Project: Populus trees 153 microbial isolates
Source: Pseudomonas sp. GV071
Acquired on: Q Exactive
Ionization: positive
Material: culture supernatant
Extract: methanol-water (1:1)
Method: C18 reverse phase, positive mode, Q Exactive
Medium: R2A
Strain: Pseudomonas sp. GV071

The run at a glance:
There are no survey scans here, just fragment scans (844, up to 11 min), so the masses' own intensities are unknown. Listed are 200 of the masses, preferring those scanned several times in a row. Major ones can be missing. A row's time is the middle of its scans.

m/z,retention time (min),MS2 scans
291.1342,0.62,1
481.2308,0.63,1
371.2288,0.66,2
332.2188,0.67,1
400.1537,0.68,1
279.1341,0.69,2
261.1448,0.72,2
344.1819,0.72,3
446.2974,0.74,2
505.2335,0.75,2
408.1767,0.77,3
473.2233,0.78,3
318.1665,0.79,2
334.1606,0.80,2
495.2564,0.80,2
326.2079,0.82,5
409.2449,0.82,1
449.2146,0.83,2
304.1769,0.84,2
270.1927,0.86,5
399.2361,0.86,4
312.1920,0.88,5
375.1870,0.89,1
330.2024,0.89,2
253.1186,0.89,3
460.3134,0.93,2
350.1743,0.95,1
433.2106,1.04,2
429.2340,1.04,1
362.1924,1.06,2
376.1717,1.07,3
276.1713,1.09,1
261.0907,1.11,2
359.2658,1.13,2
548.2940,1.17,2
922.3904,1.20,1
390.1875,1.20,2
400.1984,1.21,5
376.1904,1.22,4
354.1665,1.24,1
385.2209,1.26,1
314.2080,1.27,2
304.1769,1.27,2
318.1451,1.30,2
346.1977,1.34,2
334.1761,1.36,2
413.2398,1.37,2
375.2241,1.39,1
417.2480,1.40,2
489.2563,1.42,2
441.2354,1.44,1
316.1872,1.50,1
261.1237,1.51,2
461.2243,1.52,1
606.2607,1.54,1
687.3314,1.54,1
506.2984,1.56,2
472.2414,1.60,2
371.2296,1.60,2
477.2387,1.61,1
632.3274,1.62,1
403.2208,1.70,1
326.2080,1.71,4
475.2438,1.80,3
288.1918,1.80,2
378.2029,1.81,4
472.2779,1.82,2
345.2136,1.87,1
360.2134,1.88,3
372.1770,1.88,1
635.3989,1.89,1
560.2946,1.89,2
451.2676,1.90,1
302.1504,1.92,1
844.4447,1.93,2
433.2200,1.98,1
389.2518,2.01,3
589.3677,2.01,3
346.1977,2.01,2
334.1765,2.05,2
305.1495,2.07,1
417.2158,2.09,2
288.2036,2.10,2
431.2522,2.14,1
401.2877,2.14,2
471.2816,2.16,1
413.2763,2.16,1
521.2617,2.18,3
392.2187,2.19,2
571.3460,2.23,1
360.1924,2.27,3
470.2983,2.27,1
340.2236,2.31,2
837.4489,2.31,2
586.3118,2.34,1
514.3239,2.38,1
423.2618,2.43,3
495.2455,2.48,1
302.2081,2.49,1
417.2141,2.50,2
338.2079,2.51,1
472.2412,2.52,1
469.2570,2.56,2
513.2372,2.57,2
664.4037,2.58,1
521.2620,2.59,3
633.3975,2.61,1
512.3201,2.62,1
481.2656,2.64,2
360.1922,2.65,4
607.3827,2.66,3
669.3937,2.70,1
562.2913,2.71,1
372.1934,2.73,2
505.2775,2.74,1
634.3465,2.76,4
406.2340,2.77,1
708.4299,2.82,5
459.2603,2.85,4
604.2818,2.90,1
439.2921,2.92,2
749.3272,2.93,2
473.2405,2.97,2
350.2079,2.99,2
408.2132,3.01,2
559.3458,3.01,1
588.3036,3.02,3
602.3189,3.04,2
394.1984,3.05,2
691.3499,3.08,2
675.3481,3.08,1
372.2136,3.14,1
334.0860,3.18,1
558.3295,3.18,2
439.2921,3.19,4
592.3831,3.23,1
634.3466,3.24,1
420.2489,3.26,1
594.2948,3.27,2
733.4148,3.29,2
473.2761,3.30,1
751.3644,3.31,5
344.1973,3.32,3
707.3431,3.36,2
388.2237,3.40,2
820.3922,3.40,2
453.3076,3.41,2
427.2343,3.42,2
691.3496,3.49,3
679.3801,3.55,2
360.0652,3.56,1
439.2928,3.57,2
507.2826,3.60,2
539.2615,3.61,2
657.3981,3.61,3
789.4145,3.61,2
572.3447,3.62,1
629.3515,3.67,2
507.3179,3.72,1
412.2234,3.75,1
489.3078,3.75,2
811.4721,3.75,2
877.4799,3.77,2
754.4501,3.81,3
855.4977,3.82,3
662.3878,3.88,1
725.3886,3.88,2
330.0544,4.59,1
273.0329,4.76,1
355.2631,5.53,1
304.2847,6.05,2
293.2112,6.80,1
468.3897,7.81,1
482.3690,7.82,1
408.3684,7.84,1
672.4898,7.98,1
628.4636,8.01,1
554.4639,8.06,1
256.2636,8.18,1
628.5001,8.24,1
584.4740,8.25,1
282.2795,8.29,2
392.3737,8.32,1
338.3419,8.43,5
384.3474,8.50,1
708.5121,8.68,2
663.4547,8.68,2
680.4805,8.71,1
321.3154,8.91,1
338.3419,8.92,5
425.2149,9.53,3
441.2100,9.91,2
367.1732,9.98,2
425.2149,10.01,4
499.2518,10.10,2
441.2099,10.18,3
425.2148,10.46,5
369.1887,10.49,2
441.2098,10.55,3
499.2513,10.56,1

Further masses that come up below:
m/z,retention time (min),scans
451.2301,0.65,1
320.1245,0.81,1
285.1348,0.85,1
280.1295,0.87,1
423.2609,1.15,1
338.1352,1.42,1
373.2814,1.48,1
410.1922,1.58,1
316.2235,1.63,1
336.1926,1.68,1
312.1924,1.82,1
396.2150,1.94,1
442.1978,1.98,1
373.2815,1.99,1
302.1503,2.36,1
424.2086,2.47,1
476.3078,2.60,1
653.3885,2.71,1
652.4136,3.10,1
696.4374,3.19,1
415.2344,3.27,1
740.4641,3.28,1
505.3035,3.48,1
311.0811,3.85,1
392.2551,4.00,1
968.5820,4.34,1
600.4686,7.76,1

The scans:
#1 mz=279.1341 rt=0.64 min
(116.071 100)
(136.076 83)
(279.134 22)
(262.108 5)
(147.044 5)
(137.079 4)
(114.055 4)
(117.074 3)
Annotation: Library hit: tyrosyl-proline; C14H18N2O4; [M+H]+; NC(Cc1ccc(O)cc1)C(=O)N1CCCC1C(=O)O.

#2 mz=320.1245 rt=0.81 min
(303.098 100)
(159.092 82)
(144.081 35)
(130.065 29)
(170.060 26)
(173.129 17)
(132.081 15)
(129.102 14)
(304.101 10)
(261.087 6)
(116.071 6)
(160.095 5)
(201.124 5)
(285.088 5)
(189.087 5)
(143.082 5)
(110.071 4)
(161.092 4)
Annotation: [M+H]+ of C15H17N3O5; a weak lead is Tryptophyl-Aspartate, NC(Cc1c[nH]c2ccccc12)C(=O)NC(CC(=O)O)C(=O)O or something close to it. Estimated probability 0.68.

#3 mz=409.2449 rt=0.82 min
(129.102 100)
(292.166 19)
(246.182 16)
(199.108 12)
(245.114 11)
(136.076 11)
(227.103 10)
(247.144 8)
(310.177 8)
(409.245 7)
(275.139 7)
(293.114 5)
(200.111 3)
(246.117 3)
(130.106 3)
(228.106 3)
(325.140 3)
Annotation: [M+H]+ of C20H32N4O5; a weak lead is Tyr-Lys-Val, CC(C)C(NC(=O)C(CCCCN)NC(=O)C(N)Cc1ccc(O)cc1)C(=O)O or something close to it. Estimated probability 0.53.

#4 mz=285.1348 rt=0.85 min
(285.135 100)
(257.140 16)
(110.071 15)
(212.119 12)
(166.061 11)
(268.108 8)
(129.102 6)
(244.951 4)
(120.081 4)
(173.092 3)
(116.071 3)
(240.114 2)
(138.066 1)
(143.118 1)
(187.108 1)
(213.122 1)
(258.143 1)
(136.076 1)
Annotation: [M+H]+ of C15H16N4O2; a weak lead is CYCLO(-HIS-PHE), O=C1NC(Cc2cnc[nH]2)C(=O)NC1Cc1ccccc1 or something close to it. Estimated probability 0.64. Class: Carboxylic acids and derivatives.

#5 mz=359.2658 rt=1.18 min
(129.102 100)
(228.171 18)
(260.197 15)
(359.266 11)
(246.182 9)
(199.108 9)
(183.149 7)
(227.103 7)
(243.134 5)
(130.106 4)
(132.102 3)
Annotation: [M+H]+ of C17H34N4O4; a weak lead is Ile-Lys-Val, CCC(C)C(N)C(=O)NC(CCCCN)C(=O)NC(C(=O)O)C(C)C or something close to it. Estimated probability 0.50.

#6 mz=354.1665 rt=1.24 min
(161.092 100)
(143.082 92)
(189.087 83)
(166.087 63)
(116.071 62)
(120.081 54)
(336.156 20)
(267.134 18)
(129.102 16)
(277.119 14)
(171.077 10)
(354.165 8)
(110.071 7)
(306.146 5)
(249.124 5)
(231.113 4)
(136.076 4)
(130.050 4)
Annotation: [M+H]+ of C16H23N3O6; a weak lead is Ser-Thr-Phe, CC(O)C(NC(=O)C(N)CO)C(=O)NC(Cc1ccccc1)C(=O)O or something close to it. Estimated probability 0.52.
Possible structures for C16H23N3O6 [M+H]+ (probability): Ser-Thr-Phe, CC(O)C(NC(=O)C(N)CO)C(=O)NC(Cc1ccccc1)C(=O)O: 0.37; none of these: 0.63

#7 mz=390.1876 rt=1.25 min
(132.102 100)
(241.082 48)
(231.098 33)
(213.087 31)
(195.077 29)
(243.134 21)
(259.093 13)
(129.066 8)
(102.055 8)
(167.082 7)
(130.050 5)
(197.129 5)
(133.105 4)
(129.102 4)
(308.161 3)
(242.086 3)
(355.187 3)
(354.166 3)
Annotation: [M+H]+ of C16H27N3O8; a weak lead is Glu-Ile-Glu, CCC(C)C(NC(=O)C(N)CCC(=O)O)C(=O)NC(CCC(=O)O)C(=O)O or something close to it. Estimated probability 0.51.

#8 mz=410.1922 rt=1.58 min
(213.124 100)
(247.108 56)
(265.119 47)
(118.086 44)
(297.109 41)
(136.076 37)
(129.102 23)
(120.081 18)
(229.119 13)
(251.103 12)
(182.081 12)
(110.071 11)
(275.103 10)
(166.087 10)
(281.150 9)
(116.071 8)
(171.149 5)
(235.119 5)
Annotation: [M+H]+ of C19H27N3O7; a weak lead is Glu-Tyr-Val, CC(C)C(NC(=O)C(Cc1ccc(O)cc1)NC(=O)C(N)CCC(=O)O)C(=O)O or something close to it. Estimated probability 0.52.
Possible structures for C19H27N3O7 [M+H]+ (probability): Glu-Tyr-Val, CC(C)C(NC(=O)C(Cc1ccc(O)cc1)NC(=O)C(N)CCC(=O)O)C(=O)O: 0.29; none of these: 0.71

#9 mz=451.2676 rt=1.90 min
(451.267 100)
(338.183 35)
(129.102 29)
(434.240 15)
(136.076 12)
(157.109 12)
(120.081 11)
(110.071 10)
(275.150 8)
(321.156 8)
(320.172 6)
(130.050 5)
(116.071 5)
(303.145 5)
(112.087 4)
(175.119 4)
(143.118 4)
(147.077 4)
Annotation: [M+H]+ of C21H34N6O5; a weak lead is Arg-Tyr-Ile, CCC(C)C(NC(=O)C(Cc1ccc(O)cc1)NC(=O)C(N)CCCN=C(N)N)C(=O)O or something close to it. Estimated probability 0.51.
Possible structures for C21H34N6O5 [M+H]+ (probability): Arg-Tyr-Ile, CCC(C)C(NC(=O)C(Cc1ccc(O)cc1)NC(=O)C(N)CCCN=C(N)N)C(=O)O: 0.05; Arg-Tyr-Leu, CC(C)CC(NC(=O)C(Cc1ccc(O)cc1)NC(=O)C(N)CCCN=C(N)N)C(=O)O: 0.05; none of these: 0.90

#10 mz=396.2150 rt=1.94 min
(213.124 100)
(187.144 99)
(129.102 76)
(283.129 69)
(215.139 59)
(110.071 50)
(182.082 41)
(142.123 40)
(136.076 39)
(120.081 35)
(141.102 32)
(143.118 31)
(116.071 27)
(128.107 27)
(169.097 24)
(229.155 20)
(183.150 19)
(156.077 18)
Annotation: [M+H]+ of C19H29N3O6; a weak lead is Ile-Thr-Tyr, CCC(C)C(N)C(=O)NC(C(=O)NC(Cc1ccc(O)cc1)C(=O)O)C(C)O or something close to it. Estimated probability 0.51.

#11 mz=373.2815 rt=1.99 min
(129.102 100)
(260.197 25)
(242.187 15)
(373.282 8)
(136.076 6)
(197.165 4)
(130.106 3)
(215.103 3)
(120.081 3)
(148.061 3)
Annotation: [M+H]+ of C18H36N4O4; a weak lead is Lys-Ile-Leu, CCC(C)C(NC(=O)C(N)CCCCN)C(=O)NC(CC(C)C)C(=O)O or something close to it. Estimated probability 0.52.

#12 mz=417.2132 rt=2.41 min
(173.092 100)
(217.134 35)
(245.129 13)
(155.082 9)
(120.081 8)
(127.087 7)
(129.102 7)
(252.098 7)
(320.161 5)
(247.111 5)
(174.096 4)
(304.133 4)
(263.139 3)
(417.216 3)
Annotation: [M+H]+ of C21H28N4O5; a weak lead is O=C(O)CNC(=O)C1CCCN1C(=O)C(Cc1ccccc1)NC(=O)C1CCCN1 or something close to it. Estimated probability 0.51.

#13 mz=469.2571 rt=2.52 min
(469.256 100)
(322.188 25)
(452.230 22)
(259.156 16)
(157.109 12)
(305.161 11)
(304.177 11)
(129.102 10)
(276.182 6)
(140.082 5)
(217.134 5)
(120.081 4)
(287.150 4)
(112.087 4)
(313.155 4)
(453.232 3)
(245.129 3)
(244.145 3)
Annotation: [M+H]+ of C24H32N6O4; a weak lead is Arg-Phe-Phe, NC(N)=NCCCC(N)C(=O)NC(Cc1ccccc1)C(=O)NC(Cc1ccccc1)C(=O)O or something close to it. Estimated probability 0.52.
Possible structures for C24H32N6O4 [M+H]+ (probability): Arg-Phe-Phe, NC(N)=NCCCC(N)C(=O)NC(Cc1ccccc1)C(=O)NC(Cc1ccccc1)C(=O)O: 0.39; Phe-Arg-Phe, NC(N)=NCCCC(NC(=O)C(N)Cc1ccccc1)C(=O)NC(Cc1ccccc1)C(=O)O: 0.05; none of these: 0.56

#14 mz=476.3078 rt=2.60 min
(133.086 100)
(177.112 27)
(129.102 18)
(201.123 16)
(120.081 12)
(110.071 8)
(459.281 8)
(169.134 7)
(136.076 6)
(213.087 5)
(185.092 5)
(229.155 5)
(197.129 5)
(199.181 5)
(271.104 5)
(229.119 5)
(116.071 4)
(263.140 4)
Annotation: [M+NH4]+ of C20H42O11; probably decaethylene glycol, OCCOCCOCCOCCOCCOCCOCCOCCOCCOCCO or a near isomer. Estimated probability 0.81.
Possible structures for C20H42O11 [M+NH4]+ (probability): decaethylene glycol, OCCOCCOCCOCCOCCOCCOCCOCCOCCOCCO: 0.37; none of these: 0.63

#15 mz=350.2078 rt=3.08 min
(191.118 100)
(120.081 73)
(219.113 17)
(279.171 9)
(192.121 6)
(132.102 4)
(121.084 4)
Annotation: [M+H]+ of C18H27N3O4; a weak lead is Ala-Phe-Leu, CC(C)CC(NC(=O)C(Cc1ccccc1)NC(=O)C(C)N)C(=O)O or something close to it. Estimated probability 0.51.
Possible structures for C18H27N3O4 [M+H]+ (probability): Ala-Phe-Leu, CC(C)CC(NC(=O)C(Cc1ccccc1)NC(=O)C(C)N)C(=O)O: 0.11; Ala-Phe-Ile, CCC(C)C(NC(=O)C(Cc1ccccc1)NC(=O)C(C)N)C(=O)O: 0.06; none of these: 0.83

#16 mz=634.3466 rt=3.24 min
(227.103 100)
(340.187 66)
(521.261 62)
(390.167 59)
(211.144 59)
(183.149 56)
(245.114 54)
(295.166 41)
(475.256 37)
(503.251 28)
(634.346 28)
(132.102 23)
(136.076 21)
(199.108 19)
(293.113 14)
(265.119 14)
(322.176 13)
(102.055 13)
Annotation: [M+H]+ of C31H47N5O9; a weak lead is CCC(C)C(NC(=O)C(Cc1ccc(O)cc1)NC(=O)C(CC(C)C)NC(=O)C1CCCN1C(=O)C(N)CCC(=O)O)C(=O)O or something close to it. Estimated probability 0.51. Class: Polypeptides.

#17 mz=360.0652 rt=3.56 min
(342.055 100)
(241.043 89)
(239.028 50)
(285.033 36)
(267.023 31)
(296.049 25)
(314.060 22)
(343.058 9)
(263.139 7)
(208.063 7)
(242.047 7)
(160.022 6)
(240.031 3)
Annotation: Likely Indolokine A8, O=C(O)CNC(=O)C1=NC(C(=O)O)=C(c2c[nH]c3ccccc23)SC1 (C16H13N3O5S, [M+H]+). Estimated probability 0.74.
Possible structures for C16H13N3O5S [M+H]+ (probability): Indolokine A8, O=C(O)CNC(=O)C1=NC(C(=O)O)=C(c2c[nH]c3ccccc23)SC1: 0.74; none of these: 0.26

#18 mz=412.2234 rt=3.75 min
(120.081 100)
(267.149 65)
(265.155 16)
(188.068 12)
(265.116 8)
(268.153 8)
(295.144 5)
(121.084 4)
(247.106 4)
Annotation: [M+H]+ of C23H29N3O4; probably Phe-Phe-Val, CC(C)C(NC(=O)C(Cc1ccccc1)NC(=O)C(N)Cc1ccccc1)C(=O)O or a near isomer. Estimated probability 0.73.

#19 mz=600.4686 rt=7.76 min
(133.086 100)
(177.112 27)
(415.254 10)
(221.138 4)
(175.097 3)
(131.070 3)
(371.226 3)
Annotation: [M+NH4]+ of C30H62O10; probably Polidocanol, CCCCCCCCCCCCOCCOCCOCCOCCOCCOCCOCCOCCOCCO or a near isomer. Estimated probability 0.76.

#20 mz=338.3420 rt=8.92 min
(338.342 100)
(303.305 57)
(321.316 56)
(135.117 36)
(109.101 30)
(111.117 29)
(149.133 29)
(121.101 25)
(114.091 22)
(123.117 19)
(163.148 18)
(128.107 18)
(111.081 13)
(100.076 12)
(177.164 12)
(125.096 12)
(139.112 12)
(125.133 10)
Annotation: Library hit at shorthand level: FA 22:1 amide | C22H43NO | [M+H]+. Double-bond position and branching are not determined.

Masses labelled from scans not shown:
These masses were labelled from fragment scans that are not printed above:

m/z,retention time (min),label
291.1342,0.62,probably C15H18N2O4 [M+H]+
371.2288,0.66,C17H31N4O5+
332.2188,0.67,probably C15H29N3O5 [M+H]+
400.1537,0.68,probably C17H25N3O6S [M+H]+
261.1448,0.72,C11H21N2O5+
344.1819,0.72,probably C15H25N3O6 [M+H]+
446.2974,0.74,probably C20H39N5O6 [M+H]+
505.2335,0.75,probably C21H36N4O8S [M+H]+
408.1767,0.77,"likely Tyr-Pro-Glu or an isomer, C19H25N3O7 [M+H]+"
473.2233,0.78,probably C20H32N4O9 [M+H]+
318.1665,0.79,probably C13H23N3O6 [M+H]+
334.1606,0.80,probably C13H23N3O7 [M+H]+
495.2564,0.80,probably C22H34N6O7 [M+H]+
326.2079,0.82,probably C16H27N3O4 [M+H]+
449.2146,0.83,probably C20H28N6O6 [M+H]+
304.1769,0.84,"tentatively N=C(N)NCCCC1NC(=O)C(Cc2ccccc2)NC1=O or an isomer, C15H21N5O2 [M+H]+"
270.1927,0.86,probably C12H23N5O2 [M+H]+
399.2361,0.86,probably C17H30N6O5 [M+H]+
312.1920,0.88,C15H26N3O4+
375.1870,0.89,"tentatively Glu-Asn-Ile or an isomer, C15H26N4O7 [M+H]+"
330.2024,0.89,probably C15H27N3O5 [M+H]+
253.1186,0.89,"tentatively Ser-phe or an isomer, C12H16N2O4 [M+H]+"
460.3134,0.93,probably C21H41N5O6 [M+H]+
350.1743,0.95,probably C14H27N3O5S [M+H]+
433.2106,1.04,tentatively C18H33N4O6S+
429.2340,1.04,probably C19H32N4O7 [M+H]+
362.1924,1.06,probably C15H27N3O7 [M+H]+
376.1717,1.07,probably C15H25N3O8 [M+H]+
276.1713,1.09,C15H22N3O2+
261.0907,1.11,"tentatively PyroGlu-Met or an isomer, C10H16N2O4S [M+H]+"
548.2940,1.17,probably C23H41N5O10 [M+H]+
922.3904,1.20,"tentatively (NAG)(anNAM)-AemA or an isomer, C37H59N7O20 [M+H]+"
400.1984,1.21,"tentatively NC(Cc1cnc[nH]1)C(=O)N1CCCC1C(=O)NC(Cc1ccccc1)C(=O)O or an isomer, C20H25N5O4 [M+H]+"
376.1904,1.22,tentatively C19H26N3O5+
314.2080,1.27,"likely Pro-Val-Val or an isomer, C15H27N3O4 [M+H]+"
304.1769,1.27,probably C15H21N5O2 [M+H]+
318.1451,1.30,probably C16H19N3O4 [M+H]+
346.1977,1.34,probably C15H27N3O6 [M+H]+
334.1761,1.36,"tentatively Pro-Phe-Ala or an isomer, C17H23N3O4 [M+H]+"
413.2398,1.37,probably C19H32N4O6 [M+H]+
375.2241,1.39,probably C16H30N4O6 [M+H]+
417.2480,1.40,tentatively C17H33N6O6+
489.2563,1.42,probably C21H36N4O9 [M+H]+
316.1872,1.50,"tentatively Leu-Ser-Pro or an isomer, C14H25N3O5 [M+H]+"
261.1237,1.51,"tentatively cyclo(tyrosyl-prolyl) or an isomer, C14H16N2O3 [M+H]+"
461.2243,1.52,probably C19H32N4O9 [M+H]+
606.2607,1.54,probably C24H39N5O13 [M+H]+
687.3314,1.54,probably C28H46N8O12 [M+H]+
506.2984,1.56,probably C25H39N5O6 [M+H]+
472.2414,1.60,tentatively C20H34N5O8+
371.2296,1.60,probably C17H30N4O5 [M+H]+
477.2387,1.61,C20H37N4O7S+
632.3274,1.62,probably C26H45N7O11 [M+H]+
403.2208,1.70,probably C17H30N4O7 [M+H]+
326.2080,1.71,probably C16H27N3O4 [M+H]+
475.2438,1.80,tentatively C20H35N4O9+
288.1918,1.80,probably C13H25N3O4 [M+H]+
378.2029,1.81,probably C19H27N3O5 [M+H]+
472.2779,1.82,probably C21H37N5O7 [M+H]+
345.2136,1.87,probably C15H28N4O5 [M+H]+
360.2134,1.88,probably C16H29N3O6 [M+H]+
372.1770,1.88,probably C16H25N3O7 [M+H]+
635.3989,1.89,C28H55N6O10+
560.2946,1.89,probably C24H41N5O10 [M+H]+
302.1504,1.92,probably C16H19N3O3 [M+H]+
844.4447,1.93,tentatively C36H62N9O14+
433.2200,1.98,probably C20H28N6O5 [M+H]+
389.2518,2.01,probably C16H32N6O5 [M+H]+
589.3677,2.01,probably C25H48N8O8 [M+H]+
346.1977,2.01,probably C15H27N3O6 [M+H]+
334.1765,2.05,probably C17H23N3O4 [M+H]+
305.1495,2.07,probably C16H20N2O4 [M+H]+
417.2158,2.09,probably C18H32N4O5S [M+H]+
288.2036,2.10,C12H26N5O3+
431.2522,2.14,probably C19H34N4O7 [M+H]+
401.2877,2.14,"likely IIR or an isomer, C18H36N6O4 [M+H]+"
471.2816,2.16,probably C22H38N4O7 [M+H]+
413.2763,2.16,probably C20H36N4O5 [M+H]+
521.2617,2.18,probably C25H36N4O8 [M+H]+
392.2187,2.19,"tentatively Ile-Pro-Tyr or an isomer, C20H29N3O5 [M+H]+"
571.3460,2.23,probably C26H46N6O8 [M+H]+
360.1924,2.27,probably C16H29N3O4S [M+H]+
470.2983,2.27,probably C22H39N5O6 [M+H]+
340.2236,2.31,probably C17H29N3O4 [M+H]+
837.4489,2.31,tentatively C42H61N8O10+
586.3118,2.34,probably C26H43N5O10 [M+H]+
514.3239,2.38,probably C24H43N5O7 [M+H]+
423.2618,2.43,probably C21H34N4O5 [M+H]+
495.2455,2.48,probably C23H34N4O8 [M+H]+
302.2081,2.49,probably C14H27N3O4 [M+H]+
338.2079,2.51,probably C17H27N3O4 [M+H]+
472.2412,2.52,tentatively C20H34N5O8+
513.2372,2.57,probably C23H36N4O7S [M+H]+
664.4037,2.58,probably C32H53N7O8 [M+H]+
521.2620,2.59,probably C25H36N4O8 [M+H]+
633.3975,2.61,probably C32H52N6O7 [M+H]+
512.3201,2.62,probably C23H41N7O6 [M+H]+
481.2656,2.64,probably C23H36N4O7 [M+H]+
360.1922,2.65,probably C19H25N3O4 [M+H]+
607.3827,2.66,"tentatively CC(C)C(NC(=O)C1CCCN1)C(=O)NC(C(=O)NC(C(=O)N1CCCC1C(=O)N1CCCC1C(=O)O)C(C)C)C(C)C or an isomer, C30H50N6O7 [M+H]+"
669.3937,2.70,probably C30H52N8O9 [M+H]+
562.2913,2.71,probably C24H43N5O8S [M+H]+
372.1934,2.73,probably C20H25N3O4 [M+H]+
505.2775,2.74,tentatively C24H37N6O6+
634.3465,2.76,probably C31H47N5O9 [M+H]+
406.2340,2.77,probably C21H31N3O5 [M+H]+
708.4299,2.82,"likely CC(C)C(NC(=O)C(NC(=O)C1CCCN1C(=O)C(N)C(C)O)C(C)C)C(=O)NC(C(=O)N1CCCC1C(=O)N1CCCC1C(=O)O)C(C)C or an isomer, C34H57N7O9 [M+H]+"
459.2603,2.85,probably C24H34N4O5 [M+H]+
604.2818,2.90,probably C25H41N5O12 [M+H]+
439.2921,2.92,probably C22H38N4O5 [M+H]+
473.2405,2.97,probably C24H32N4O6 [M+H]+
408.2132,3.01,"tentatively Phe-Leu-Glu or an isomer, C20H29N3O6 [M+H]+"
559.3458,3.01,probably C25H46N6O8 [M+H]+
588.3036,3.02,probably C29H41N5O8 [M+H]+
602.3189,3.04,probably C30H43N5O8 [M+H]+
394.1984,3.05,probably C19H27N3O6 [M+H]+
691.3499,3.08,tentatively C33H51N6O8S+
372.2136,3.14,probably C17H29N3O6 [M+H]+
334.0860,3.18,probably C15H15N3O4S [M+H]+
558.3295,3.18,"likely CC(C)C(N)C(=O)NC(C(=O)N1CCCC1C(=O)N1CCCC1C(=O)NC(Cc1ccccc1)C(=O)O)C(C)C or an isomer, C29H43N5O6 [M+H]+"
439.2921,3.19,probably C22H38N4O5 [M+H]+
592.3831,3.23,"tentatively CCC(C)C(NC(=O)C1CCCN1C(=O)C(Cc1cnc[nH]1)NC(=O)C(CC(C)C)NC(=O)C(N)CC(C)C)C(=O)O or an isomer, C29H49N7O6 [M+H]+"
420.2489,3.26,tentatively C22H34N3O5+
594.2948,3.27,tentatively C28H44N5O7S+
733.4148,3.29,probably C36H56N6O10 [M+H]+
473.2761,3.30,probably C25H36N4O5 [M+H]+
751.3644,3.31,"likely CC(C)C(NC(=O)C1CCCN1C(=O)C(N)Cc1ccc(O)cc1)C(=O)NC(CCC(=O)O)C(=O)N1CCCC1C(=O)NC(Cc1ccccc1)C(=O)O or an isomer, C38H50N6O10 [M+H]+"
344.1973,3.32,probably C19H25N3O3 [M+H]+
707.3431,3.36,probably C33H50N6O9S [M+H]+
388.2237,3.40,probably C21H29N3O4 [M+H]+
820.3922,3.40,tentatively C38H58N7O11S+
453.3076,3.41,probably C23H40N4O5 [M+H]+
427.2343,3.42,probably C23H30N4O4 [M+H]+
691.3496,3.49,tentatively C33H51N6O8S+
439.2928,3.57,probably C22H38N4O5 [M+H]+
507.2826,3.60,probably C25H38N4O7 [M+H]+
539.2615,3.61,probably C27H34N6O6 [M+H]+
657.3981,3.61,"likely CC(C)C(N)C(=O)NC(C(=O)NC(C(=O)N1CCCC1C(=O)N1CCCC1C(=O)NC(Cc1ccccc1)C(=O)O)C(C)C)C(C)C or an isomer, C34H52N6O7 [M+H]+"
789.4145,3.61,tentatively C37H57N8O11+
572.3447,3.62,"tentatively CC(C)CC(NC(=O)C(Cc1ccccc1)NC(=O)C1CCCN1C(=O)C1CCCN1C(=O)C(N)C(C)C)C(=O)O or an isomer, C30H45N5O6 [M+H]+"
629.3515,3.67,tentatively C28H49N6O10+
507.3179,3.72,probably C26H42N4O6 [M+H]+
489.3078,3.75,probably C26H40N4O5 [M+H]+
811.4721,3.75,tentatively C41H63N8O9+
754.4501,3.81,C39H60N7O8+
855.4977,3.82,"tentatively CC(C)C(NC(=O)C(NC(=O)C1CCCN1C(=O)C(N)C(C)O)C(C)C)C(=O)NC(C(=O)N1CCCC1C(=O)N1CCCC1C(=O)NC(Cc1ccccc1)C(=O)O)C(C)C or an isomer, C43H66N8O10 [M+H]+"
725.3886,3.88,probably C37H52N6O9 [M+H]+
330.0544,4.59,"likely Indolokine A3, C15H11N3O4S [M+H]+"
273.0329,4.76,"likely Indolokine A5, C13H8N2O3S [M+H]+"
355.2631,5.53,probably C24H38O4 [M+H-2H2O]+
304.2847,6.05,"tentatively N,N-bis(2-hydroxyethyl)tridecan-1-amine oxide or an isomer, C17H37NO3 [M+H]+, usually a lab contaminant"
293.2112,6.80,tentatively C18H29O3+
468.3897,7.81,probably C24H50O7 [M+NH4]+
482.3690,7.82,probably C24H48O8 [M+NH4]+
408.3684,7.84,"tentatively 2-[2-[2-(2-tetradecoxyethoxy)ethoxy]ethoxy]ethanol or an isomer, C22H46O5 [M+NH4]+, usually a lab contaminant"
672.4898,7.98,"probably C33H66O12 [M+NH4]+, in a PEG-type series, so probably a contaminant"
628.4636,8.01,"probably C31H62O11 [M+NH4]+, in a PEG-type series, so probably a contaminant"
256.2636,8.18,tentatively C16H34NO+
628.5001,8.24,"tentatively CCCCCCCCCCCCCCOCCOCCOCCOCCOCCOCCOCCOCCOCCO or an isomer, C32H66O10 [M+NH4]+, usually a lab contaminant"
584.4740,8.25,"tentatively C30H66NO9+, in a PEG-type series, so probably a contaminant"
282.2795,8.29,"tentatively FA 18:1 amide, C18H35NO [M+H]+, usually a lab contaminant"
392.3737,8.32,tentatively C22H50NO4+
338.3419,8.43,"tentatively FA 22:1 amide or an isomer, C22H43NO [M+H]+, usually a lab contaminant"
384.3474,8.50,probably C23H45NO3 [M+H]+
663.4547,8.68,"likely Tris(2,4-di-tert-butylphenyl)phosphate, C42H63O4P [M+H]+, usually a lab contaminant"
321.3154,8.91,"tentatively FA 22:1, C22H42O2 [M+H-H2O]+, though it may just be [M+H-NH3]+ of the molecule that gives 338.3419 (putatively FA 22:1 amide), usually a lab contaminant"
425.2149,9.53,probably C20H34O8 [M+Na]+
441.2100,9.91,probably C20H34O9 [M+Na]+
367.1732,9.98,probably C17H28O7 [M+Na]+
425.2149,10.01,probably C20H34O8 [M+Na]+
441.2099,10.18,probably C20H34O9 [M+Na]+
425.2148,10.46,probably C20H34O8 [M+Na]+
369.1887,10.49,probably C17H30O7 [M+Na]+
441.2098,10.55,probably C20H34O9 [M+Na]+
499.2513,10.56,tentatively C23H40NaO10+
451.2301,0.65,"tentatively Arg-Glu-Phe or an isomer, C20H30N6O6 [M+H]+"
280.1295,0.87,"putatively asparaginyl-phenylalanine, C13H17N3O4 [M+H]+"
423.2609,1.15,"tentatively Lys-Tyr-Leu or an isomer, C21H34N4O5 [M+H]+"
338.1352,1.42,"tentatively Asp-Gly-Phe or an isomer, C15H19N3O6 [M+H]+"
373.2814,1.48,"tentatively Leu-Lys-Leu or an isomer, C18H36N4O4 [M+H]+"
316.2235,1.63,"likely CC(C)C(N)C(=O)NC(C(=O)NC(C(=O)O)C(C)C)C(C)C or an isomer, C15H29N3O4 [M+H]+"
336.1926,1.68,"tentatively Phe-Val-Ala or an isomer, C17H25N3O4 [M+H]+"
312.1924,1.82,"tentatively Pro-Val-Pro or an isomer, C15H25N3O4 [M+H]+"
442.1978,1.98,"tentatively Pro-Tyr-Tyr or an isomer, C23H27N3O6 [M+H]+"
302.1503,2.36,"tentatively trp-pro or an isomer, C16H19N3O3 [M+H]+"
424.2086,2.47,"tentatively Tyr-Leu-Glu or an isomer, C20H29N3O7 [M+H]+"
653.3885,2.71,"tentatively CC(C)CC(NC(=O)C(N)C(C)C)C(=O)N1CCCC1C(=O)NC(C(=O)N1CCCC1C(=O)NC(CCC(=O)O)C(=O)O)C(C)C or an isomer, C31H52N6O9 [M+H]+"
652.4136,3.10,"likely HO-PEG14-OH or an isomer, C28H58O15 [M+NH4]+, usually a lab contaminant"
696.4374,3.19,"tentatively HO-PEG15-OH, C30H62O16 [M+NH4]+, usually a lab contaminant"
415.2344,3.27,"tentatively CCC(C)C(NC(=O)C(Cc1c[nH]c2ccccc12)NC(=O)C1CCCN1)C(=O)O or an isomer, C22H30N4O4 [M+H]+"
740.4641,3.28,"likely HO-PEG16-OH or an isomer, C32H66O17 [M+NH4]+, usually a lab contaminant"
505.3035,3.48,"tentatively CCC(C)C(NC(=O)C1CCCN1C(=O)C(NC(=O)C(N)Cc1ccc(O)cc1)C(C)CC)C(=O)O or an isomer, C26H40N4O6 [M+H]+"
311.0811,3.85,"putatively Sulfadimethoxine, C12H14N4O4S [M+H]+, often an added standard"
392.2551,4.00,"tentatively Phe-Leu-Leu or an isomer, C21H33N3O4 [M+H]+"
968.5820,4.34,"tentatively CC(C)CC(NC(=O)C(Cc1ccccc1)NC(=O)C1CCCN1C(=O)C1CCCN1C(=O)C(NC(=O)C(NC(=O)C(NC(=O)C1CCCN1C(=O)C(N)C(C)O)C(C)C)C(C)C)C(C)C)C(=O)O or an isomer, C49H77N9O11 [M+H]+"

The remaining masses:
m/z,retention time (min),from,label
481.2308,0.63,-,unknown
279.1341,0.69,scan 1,"putatively tyrosyl-proline, C14H18N2O4 [M+H]+"
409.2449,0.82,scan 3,"tentatively Tyr-Lys-Val or an isomer, C20H32N4O5 [M+H]+"
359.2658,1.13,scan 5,"tentatively Ile-Lys-Val or an isomer, C17H34N4O4 [M+H]+"
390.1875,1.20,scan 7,"tentatively Glu-Ile-Glu or an isomer, C16H27N3O8 [M+H]+"
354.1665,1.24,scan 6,"tentatively Ser-Thr-Phe or an isomer, C16H23N3O6 [M+H]+"
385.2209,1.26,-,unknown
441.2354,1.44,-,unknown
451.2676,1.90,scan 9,"tentatively Arg-Tyr-Ile or an isomer, C21H34N6O5 [M+H]+"
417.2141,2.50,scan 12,"tentatively O=C(O)CNC(=O)C1CCCN1C(=O)C(Cc1ccccc1)NC(=O)C1CCCN1 or an isomer, C21H28N4O5 [M+H]+"
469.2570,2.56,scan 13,"tentatively Arg-Phe-Phe or an isomer, C24H32N6O4 [M+H]+"
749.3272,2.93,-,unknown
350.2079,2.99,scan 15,"tentatively Ala-Phe-Leu or an isomer, C18H27N3O4 [M+H]+"
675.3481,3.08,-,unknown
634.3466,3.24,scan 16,"tentatively CCC(C)C(NC(=O)C(Cc1ccc(O)cc1)NC(=O)C(CC(C)C)NC(=O)C1CCCN1C(=O)C(N)CCC(=O)O)C(=O)O or an isomer, C31H47N5O9 [M+H]+"
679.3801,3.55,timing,probably [M+Na]+ of the molecule that gives 657.3981 (C34H52N6O7)
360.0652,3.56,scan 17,"likely Indolokine A8, C16H13N3O5S [M+H]+"
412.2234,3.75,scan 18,"likely Phe-Phe-Val or an isomer, C23H29N3O4 [M+H]+"
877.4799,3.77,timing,probably [M+Na]+ of the molecule that gives 855.4977 (C43H66N8O10)
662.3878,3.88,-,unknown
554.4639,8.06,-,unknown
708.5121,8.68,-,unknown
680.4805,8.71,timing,"probably [M+NH4]+ of the molecule that gives 663.4547 (likely Tris(2,4-di-tert-butylphenyl)phosphate), usually a lab contaminant"
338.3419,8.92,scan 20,"putatively FA 22:1 amide, C22H43NO [M+H]+, usually a lab contaminant"
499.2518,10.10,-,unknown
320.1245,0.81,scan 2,"tentatively Tryptophyl-Aspartate or an isomer, C15H17N3O5 [M+H]+"
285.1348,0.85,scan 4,"tentatively CYCLO(-HIS-PHE) or an isomer, C15H16N4O2 [M+H]+"
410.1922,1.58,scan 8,"tentatively Glu-Tyr-Val or an isomer, C19H27N3O7 [M+H]+"
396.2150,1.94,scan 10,"tentatively Ile-Thr-Tyr or an isomer, C19H29N3O6 [M+H]+"
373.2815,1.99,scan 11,"tentatively Lys-Ile-Leu or an isomer, C18H36N4O4 [M+H]+"
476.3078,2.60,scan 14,"likely decaethylene glycol or an isomer, C20H42O11 [M+NH4]+, usually a lab contaminant"
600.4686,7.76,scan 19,"likely Polidocanol or an isomer, C30H62O10 [M+NH4]+, usually a lab contaminant"

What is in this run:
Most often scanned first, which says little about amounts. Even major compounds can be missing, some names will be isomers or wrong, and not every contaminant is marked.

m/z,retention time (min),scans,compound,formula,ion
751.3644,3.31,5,likely CC(C)C(NC(=O)C1CCCN1C(=O)C(N)Cc1ccc(O)cc1)C(=O)NC(CCC(=O)O)C(=O)N1CCCC1C(=O)NC(Cc1ccccc1)C(=O)O or an isomer,C38H50N6O10,[M+H]+
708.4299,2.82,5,likely CC(C)C(NC(=O)C(NC(=O)C1CCCN1C(=O)C(N)C(C)O)C(C)C)C(=O)NC(C(=O)N1CCCC1C(=O)N1CCCC1C(=O)O)C(C)C or an isomer,C34H57N7O9,[M+H]+
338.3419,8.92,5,"putatively FA 22:1 amide, usually a lab contaminant",C22H43NO,[M+H]+
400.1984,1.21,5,tentatively NC(Cc1cnc[nH]1)C(=O)N1CCCC1C(=O)NC(Cc1ccccc1)C(=O)O or an isomer,C20H25N5O4,[M+H]+
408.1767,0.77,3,likely Tyr-Pro-Glu or an isomer,C19H25N3O7,[M+H]+
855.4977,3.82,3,tentatively CC(C)C(NC(=O)C(NC(=O)C1CCCN1C(=O)C(N)C(C)O)C(C)C)C(=O)NC(C(=O)N1CCCC1C(=O)N1CCCC1C(=O)NC(Cc1ccccc1)C(=O)O)C(C)C or an isomer,C43H66N8O10,[M+H]+
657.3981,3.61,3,likely CC(C)C(N)C(=O)NC(C(=O)NC(C(=O)N1CCCC1C(=O)N1CCCC1C(=O)NC(Cc1ccccc1)C(=O)O)C(C)C)C(C)C or an isomer,C34H52N6O7,[M+H]+
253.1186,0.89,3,tentatively Ser-phe or an isomer,C12H16N2O4,[M+H]+
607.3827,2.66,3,tentatively CC(C)C(NC(=O)C1CCCN1)C(=O)NC(C(=O)NC(C(=O)N1CCCC1C(=O)N1CCCC1C(=O)O)C(C)C)C(C)C or an isomer,C30H50N6O7,[M+H]+
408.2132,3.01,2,tentatively Phe-Leu-Glu or an isomer,C20H29N3O6,[M+H]+
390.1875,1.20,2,tentatively Glu-Ile-Glu or an isomer,C16H27N3O8,[M+H]+
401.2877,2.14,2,likely IIR or an isomer,C18H36N6O4,[M+H]+
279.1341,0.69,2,putatively tyrosyl-proline,C14H18N2O4,[M+H]+
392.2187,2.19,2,tentatively Ile-Pro-Tyr or an isomer,C20H29N3O5,[M+H]+
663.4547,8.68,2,"likely Tris(2,4-di-tert-butylphenyl)phosphate, usually a lab contaminant",C42H63O4P,[M+H]+
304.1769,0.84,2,tentatively N=C(N)NCCCC1NC(=O)C(Cc2ccccc2)NC1=O or an isomer,C15H21N5O2,[M+H]+
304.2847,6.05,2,"tentatively N,N-bis(2-hydroxyethyl)tridecan-1-amine oxide or an isomer, usually a lab contaminant",C17H37NO3,[M+H]+
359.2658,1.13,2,tentatively Ile-Lys-Val or an isomer,C17H34N4O4,[M+H]+
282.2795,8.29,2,"tentatively FA 18:1 amide, usually a lab contaminant",C18H35NO,[M+H]+
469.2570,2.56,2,tentatively Arg-Phe-Phe or an isomer,C24H32N6O4,[M+H]+
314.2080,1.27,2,likely Pro-Val-Val or an isomer,C15H27N3O4,[M+H]+
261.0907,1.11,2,tentatively PyroGlu-Met or an isomer,C10H16N2O4S,[M+H]+
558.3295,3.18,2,likely CC(C)C(N)C(=O)NC(C(=O)N1CCCC1C(=O)N1CCCC1C(=O)NC(Cc1ccccc1)C(=O)O)C(C)C or an isomer,C29H43N5O6,[M+H]+
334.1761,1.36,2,tentatively Pro-Phe-Ala or an isomer,C17H23N3O4,[M+H]+
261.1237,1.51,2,tentatively cyclo(tyrosyl-prolyl) or an isomer,C14H16N2O3,[M+H]+
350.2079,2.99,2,tentatively Ala-Phe-Leu or an isomer,C18H27N3O4,[M+H]+
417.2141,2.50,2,tentatively O=C(O)CNC(=O)C1CCCN1C(=O)C(Cc1ccccc1)NC(=O)C1CCCN1 or an isomer,C21H28N4O5,[M+H]+
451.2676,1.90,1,tentatively Arg-Tyr-Ile or an isomer,C21H34N6O5,[M+H]+
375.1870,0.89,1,tentatively Glu-Asn-Ile or an isomer,C15H26N4O7,[M+H]+
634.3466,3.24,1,tentatively CCC(C)C(NC(=O)C(Cc1ccc(O)cc1)NC(=O)C(CC(C)C)NC(=O)C1CCCN1C(=O)C(N)CCC(=O)O)C(=O)O or an isomer,C31H47N5O9,[M+H]+
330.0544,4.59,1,likely Indolokine A3,C15H11N3O4S,[M+H]+
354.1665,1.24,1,tentatively Ser-Thr-Phe or an isomer,C16H23N3O6,[M+H]+
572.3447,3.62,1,tentatively CC(C)CC(NC(=O)C(Cc1ccccc1)NC(=O)C1CCCN1C(=O)C1CCCN1C(=O)C(N)C(C)C)C(=O)O or an isomer,C30H45N5O6,[M+H]+
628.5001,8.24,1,"tentatively CCCCCCCCCCCCCCOCCOCCOCCOCCOCCOCCOCCOCCOCCO or an isomer, usually a lab contaminant",C32H66O10,[M+NH4]+
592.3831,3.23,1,tentatively CCC(C)C(NC(=O)C1CCCN1C(=O)C(Cc1cnc[nH]1)NC(=O)C(CC(C)C)NC(=O)C(N)CC(C)C)C(=O)O or an isomer,C29H49N7O6,[M+H]+
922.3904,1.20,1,tentatively (NAG)(anNAM)-AemA or an isomer,C37H59N7O20,[M+H]+
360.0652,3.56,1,likely Indolokine A8,C16H13N3O5S,[M+H]+
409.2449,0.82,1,tentatively Tyr-Lys-Val or an isomer,C20H32N4O5,[M+H]+
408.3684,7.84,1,"tentatively 2-[2-[2-(2-tetradecoxyethoxy)ethoxy]ethoxy]ethanol or an isomer, usually a lab contaminant",C22H46O5,[M+NH4]+
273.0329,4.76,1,likely Indolokine A5,C13H8N2O3S,[M+H]+
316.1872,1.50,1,tentatively Leu-Ser-Pro or an isomer,C14H25N3O5,[M+H]+
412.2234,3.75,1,likely Phe-Phe-Val or an isomer,C23H29N3O4,[M+H]+
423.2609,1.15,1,tentatively Lys-Tyr-Leu or an isomer,C21H34N4O5,[M+H]+
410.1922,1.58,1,tentatively Glu-Tyr-Val or an isomer,C19H27N3O7,[M+H]+
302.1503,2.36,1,tentatively trp-pro or an isomer,C16H19N3O3,[M+H]+
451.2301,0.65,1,tentatively Arg-Glu-Phe or an isomer,C20H30N6O6,[M+H]+
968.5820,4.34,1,tentatively CC(C)CC(NC(=O)C(Cc1ccccc1)NC(=O)C1CCCN1C(=O)C1CCCN1C(=O)C(NC(=O)C(NC(=O)C(NC(=O)C1CCCN1C(=O)C(N)C(C)O)C(C)C)C(C)C)C(C)C)C(=O)O or an isomer,C49H77N9O11,[M+H]+
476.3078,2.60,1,"likely decaethylene glycol or an isomer, usually a lab contaminant",C20H42O11,[M+NH4]+
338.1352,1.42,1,tentatively Asp-Gly-Phe or an isomer,C15H19N3O6,[M+H]+
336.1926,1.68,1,tentatively Phe-Val-Ala or an isomer,C17H25N3O4,[M+H]+
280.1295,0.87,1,putatively asparaginyl-phenylalanine,C13H17N3O4,[M+H]+
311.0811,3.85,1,"putatively Sulfadimethoxine, often an added standard",C12H14N4O4S,[M+H]+
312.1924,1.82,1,tentatively Pro-Val-Pro or an isomer,C15H25N3O4,[M+H]+
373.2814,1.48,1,tentatively Leu-Lys-Leu or an isomer,C18H36N4O4,[M+H]+
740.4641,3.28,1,"likely HO-PEG16-OH or an isomer, usually a lab contaminant",C32H66O17,[M+NH4]+
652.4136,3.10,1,"likely HO-PEG14-OH or an isomer, usually a lab contaminant",C28H58O15,[M+NH4]+
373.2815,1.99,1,tentatively Lys-Ile-Leu or an isomer,C18H36N4O4,[M+H]+
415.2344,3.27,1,tentatively CCC(C)C(NC(=O)C(Cc1c[nH]c2ccccc12)NC(=O)C1CCCN1)C(=O)O or an isomer,C22H30N4O4,[M+H]+
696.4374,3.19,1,"tentatively HO-PEG15-OH, usually a lab contaminant",C30H62O16,[M+NH4]+
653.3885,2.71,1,tentatively CC(C)CC(NC(=O)C(N)C(C)C)C(=O)N1CCCC1C(=O)NC(C(=O)N1CCCC1C(=O)NC(CCC(=O)O)C(=O)O)C(C)C or an isomer,C31H52N6O9,[M+H]+
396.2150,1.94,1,tentatively Ile-Thr-Tyr or an isomer,C19H29N3O6,[M+H]+
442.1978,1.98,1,tentatively Pro-Tyr-Tyr or an isomer,C23H27N3O6,[M+H]+
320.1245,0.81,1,tentatively Tryptophyl-Aspartate or an isomer,C15H17N3O5,[M+H]+
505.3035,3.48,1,tentatively CCC(C)C(NC(=O)C1CCCN1C(=O)C(NC(=O)C(N)Cc1ccc(O)cc1)C(C)CC)C(=O)O or an isomer,C26H40N4O6,[M+H]+
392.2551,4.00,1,tentatively Phe-Leu-Leu or an isomer,C21H33N3O4,[M+H]+
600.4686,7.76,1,"likely Polidocanol or an isomer, usually a lab contaminant",C30H62O10,[M+NH4]+
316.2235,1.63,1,likely CC(C)C(N)C(=O)NC(C(=O)NC(C(=O)O)C(C)C)C(C)C or an isomer,C15H29N3O4,[M+H]+
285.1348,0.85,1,tentatively CYCLO(-HIS-PHE) or an isomer,C15H16N4O2,[M+H]+
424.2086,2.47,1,tentatively Tyr-Leu-Glu or an isomer,C20H29N3O7,[M+H]+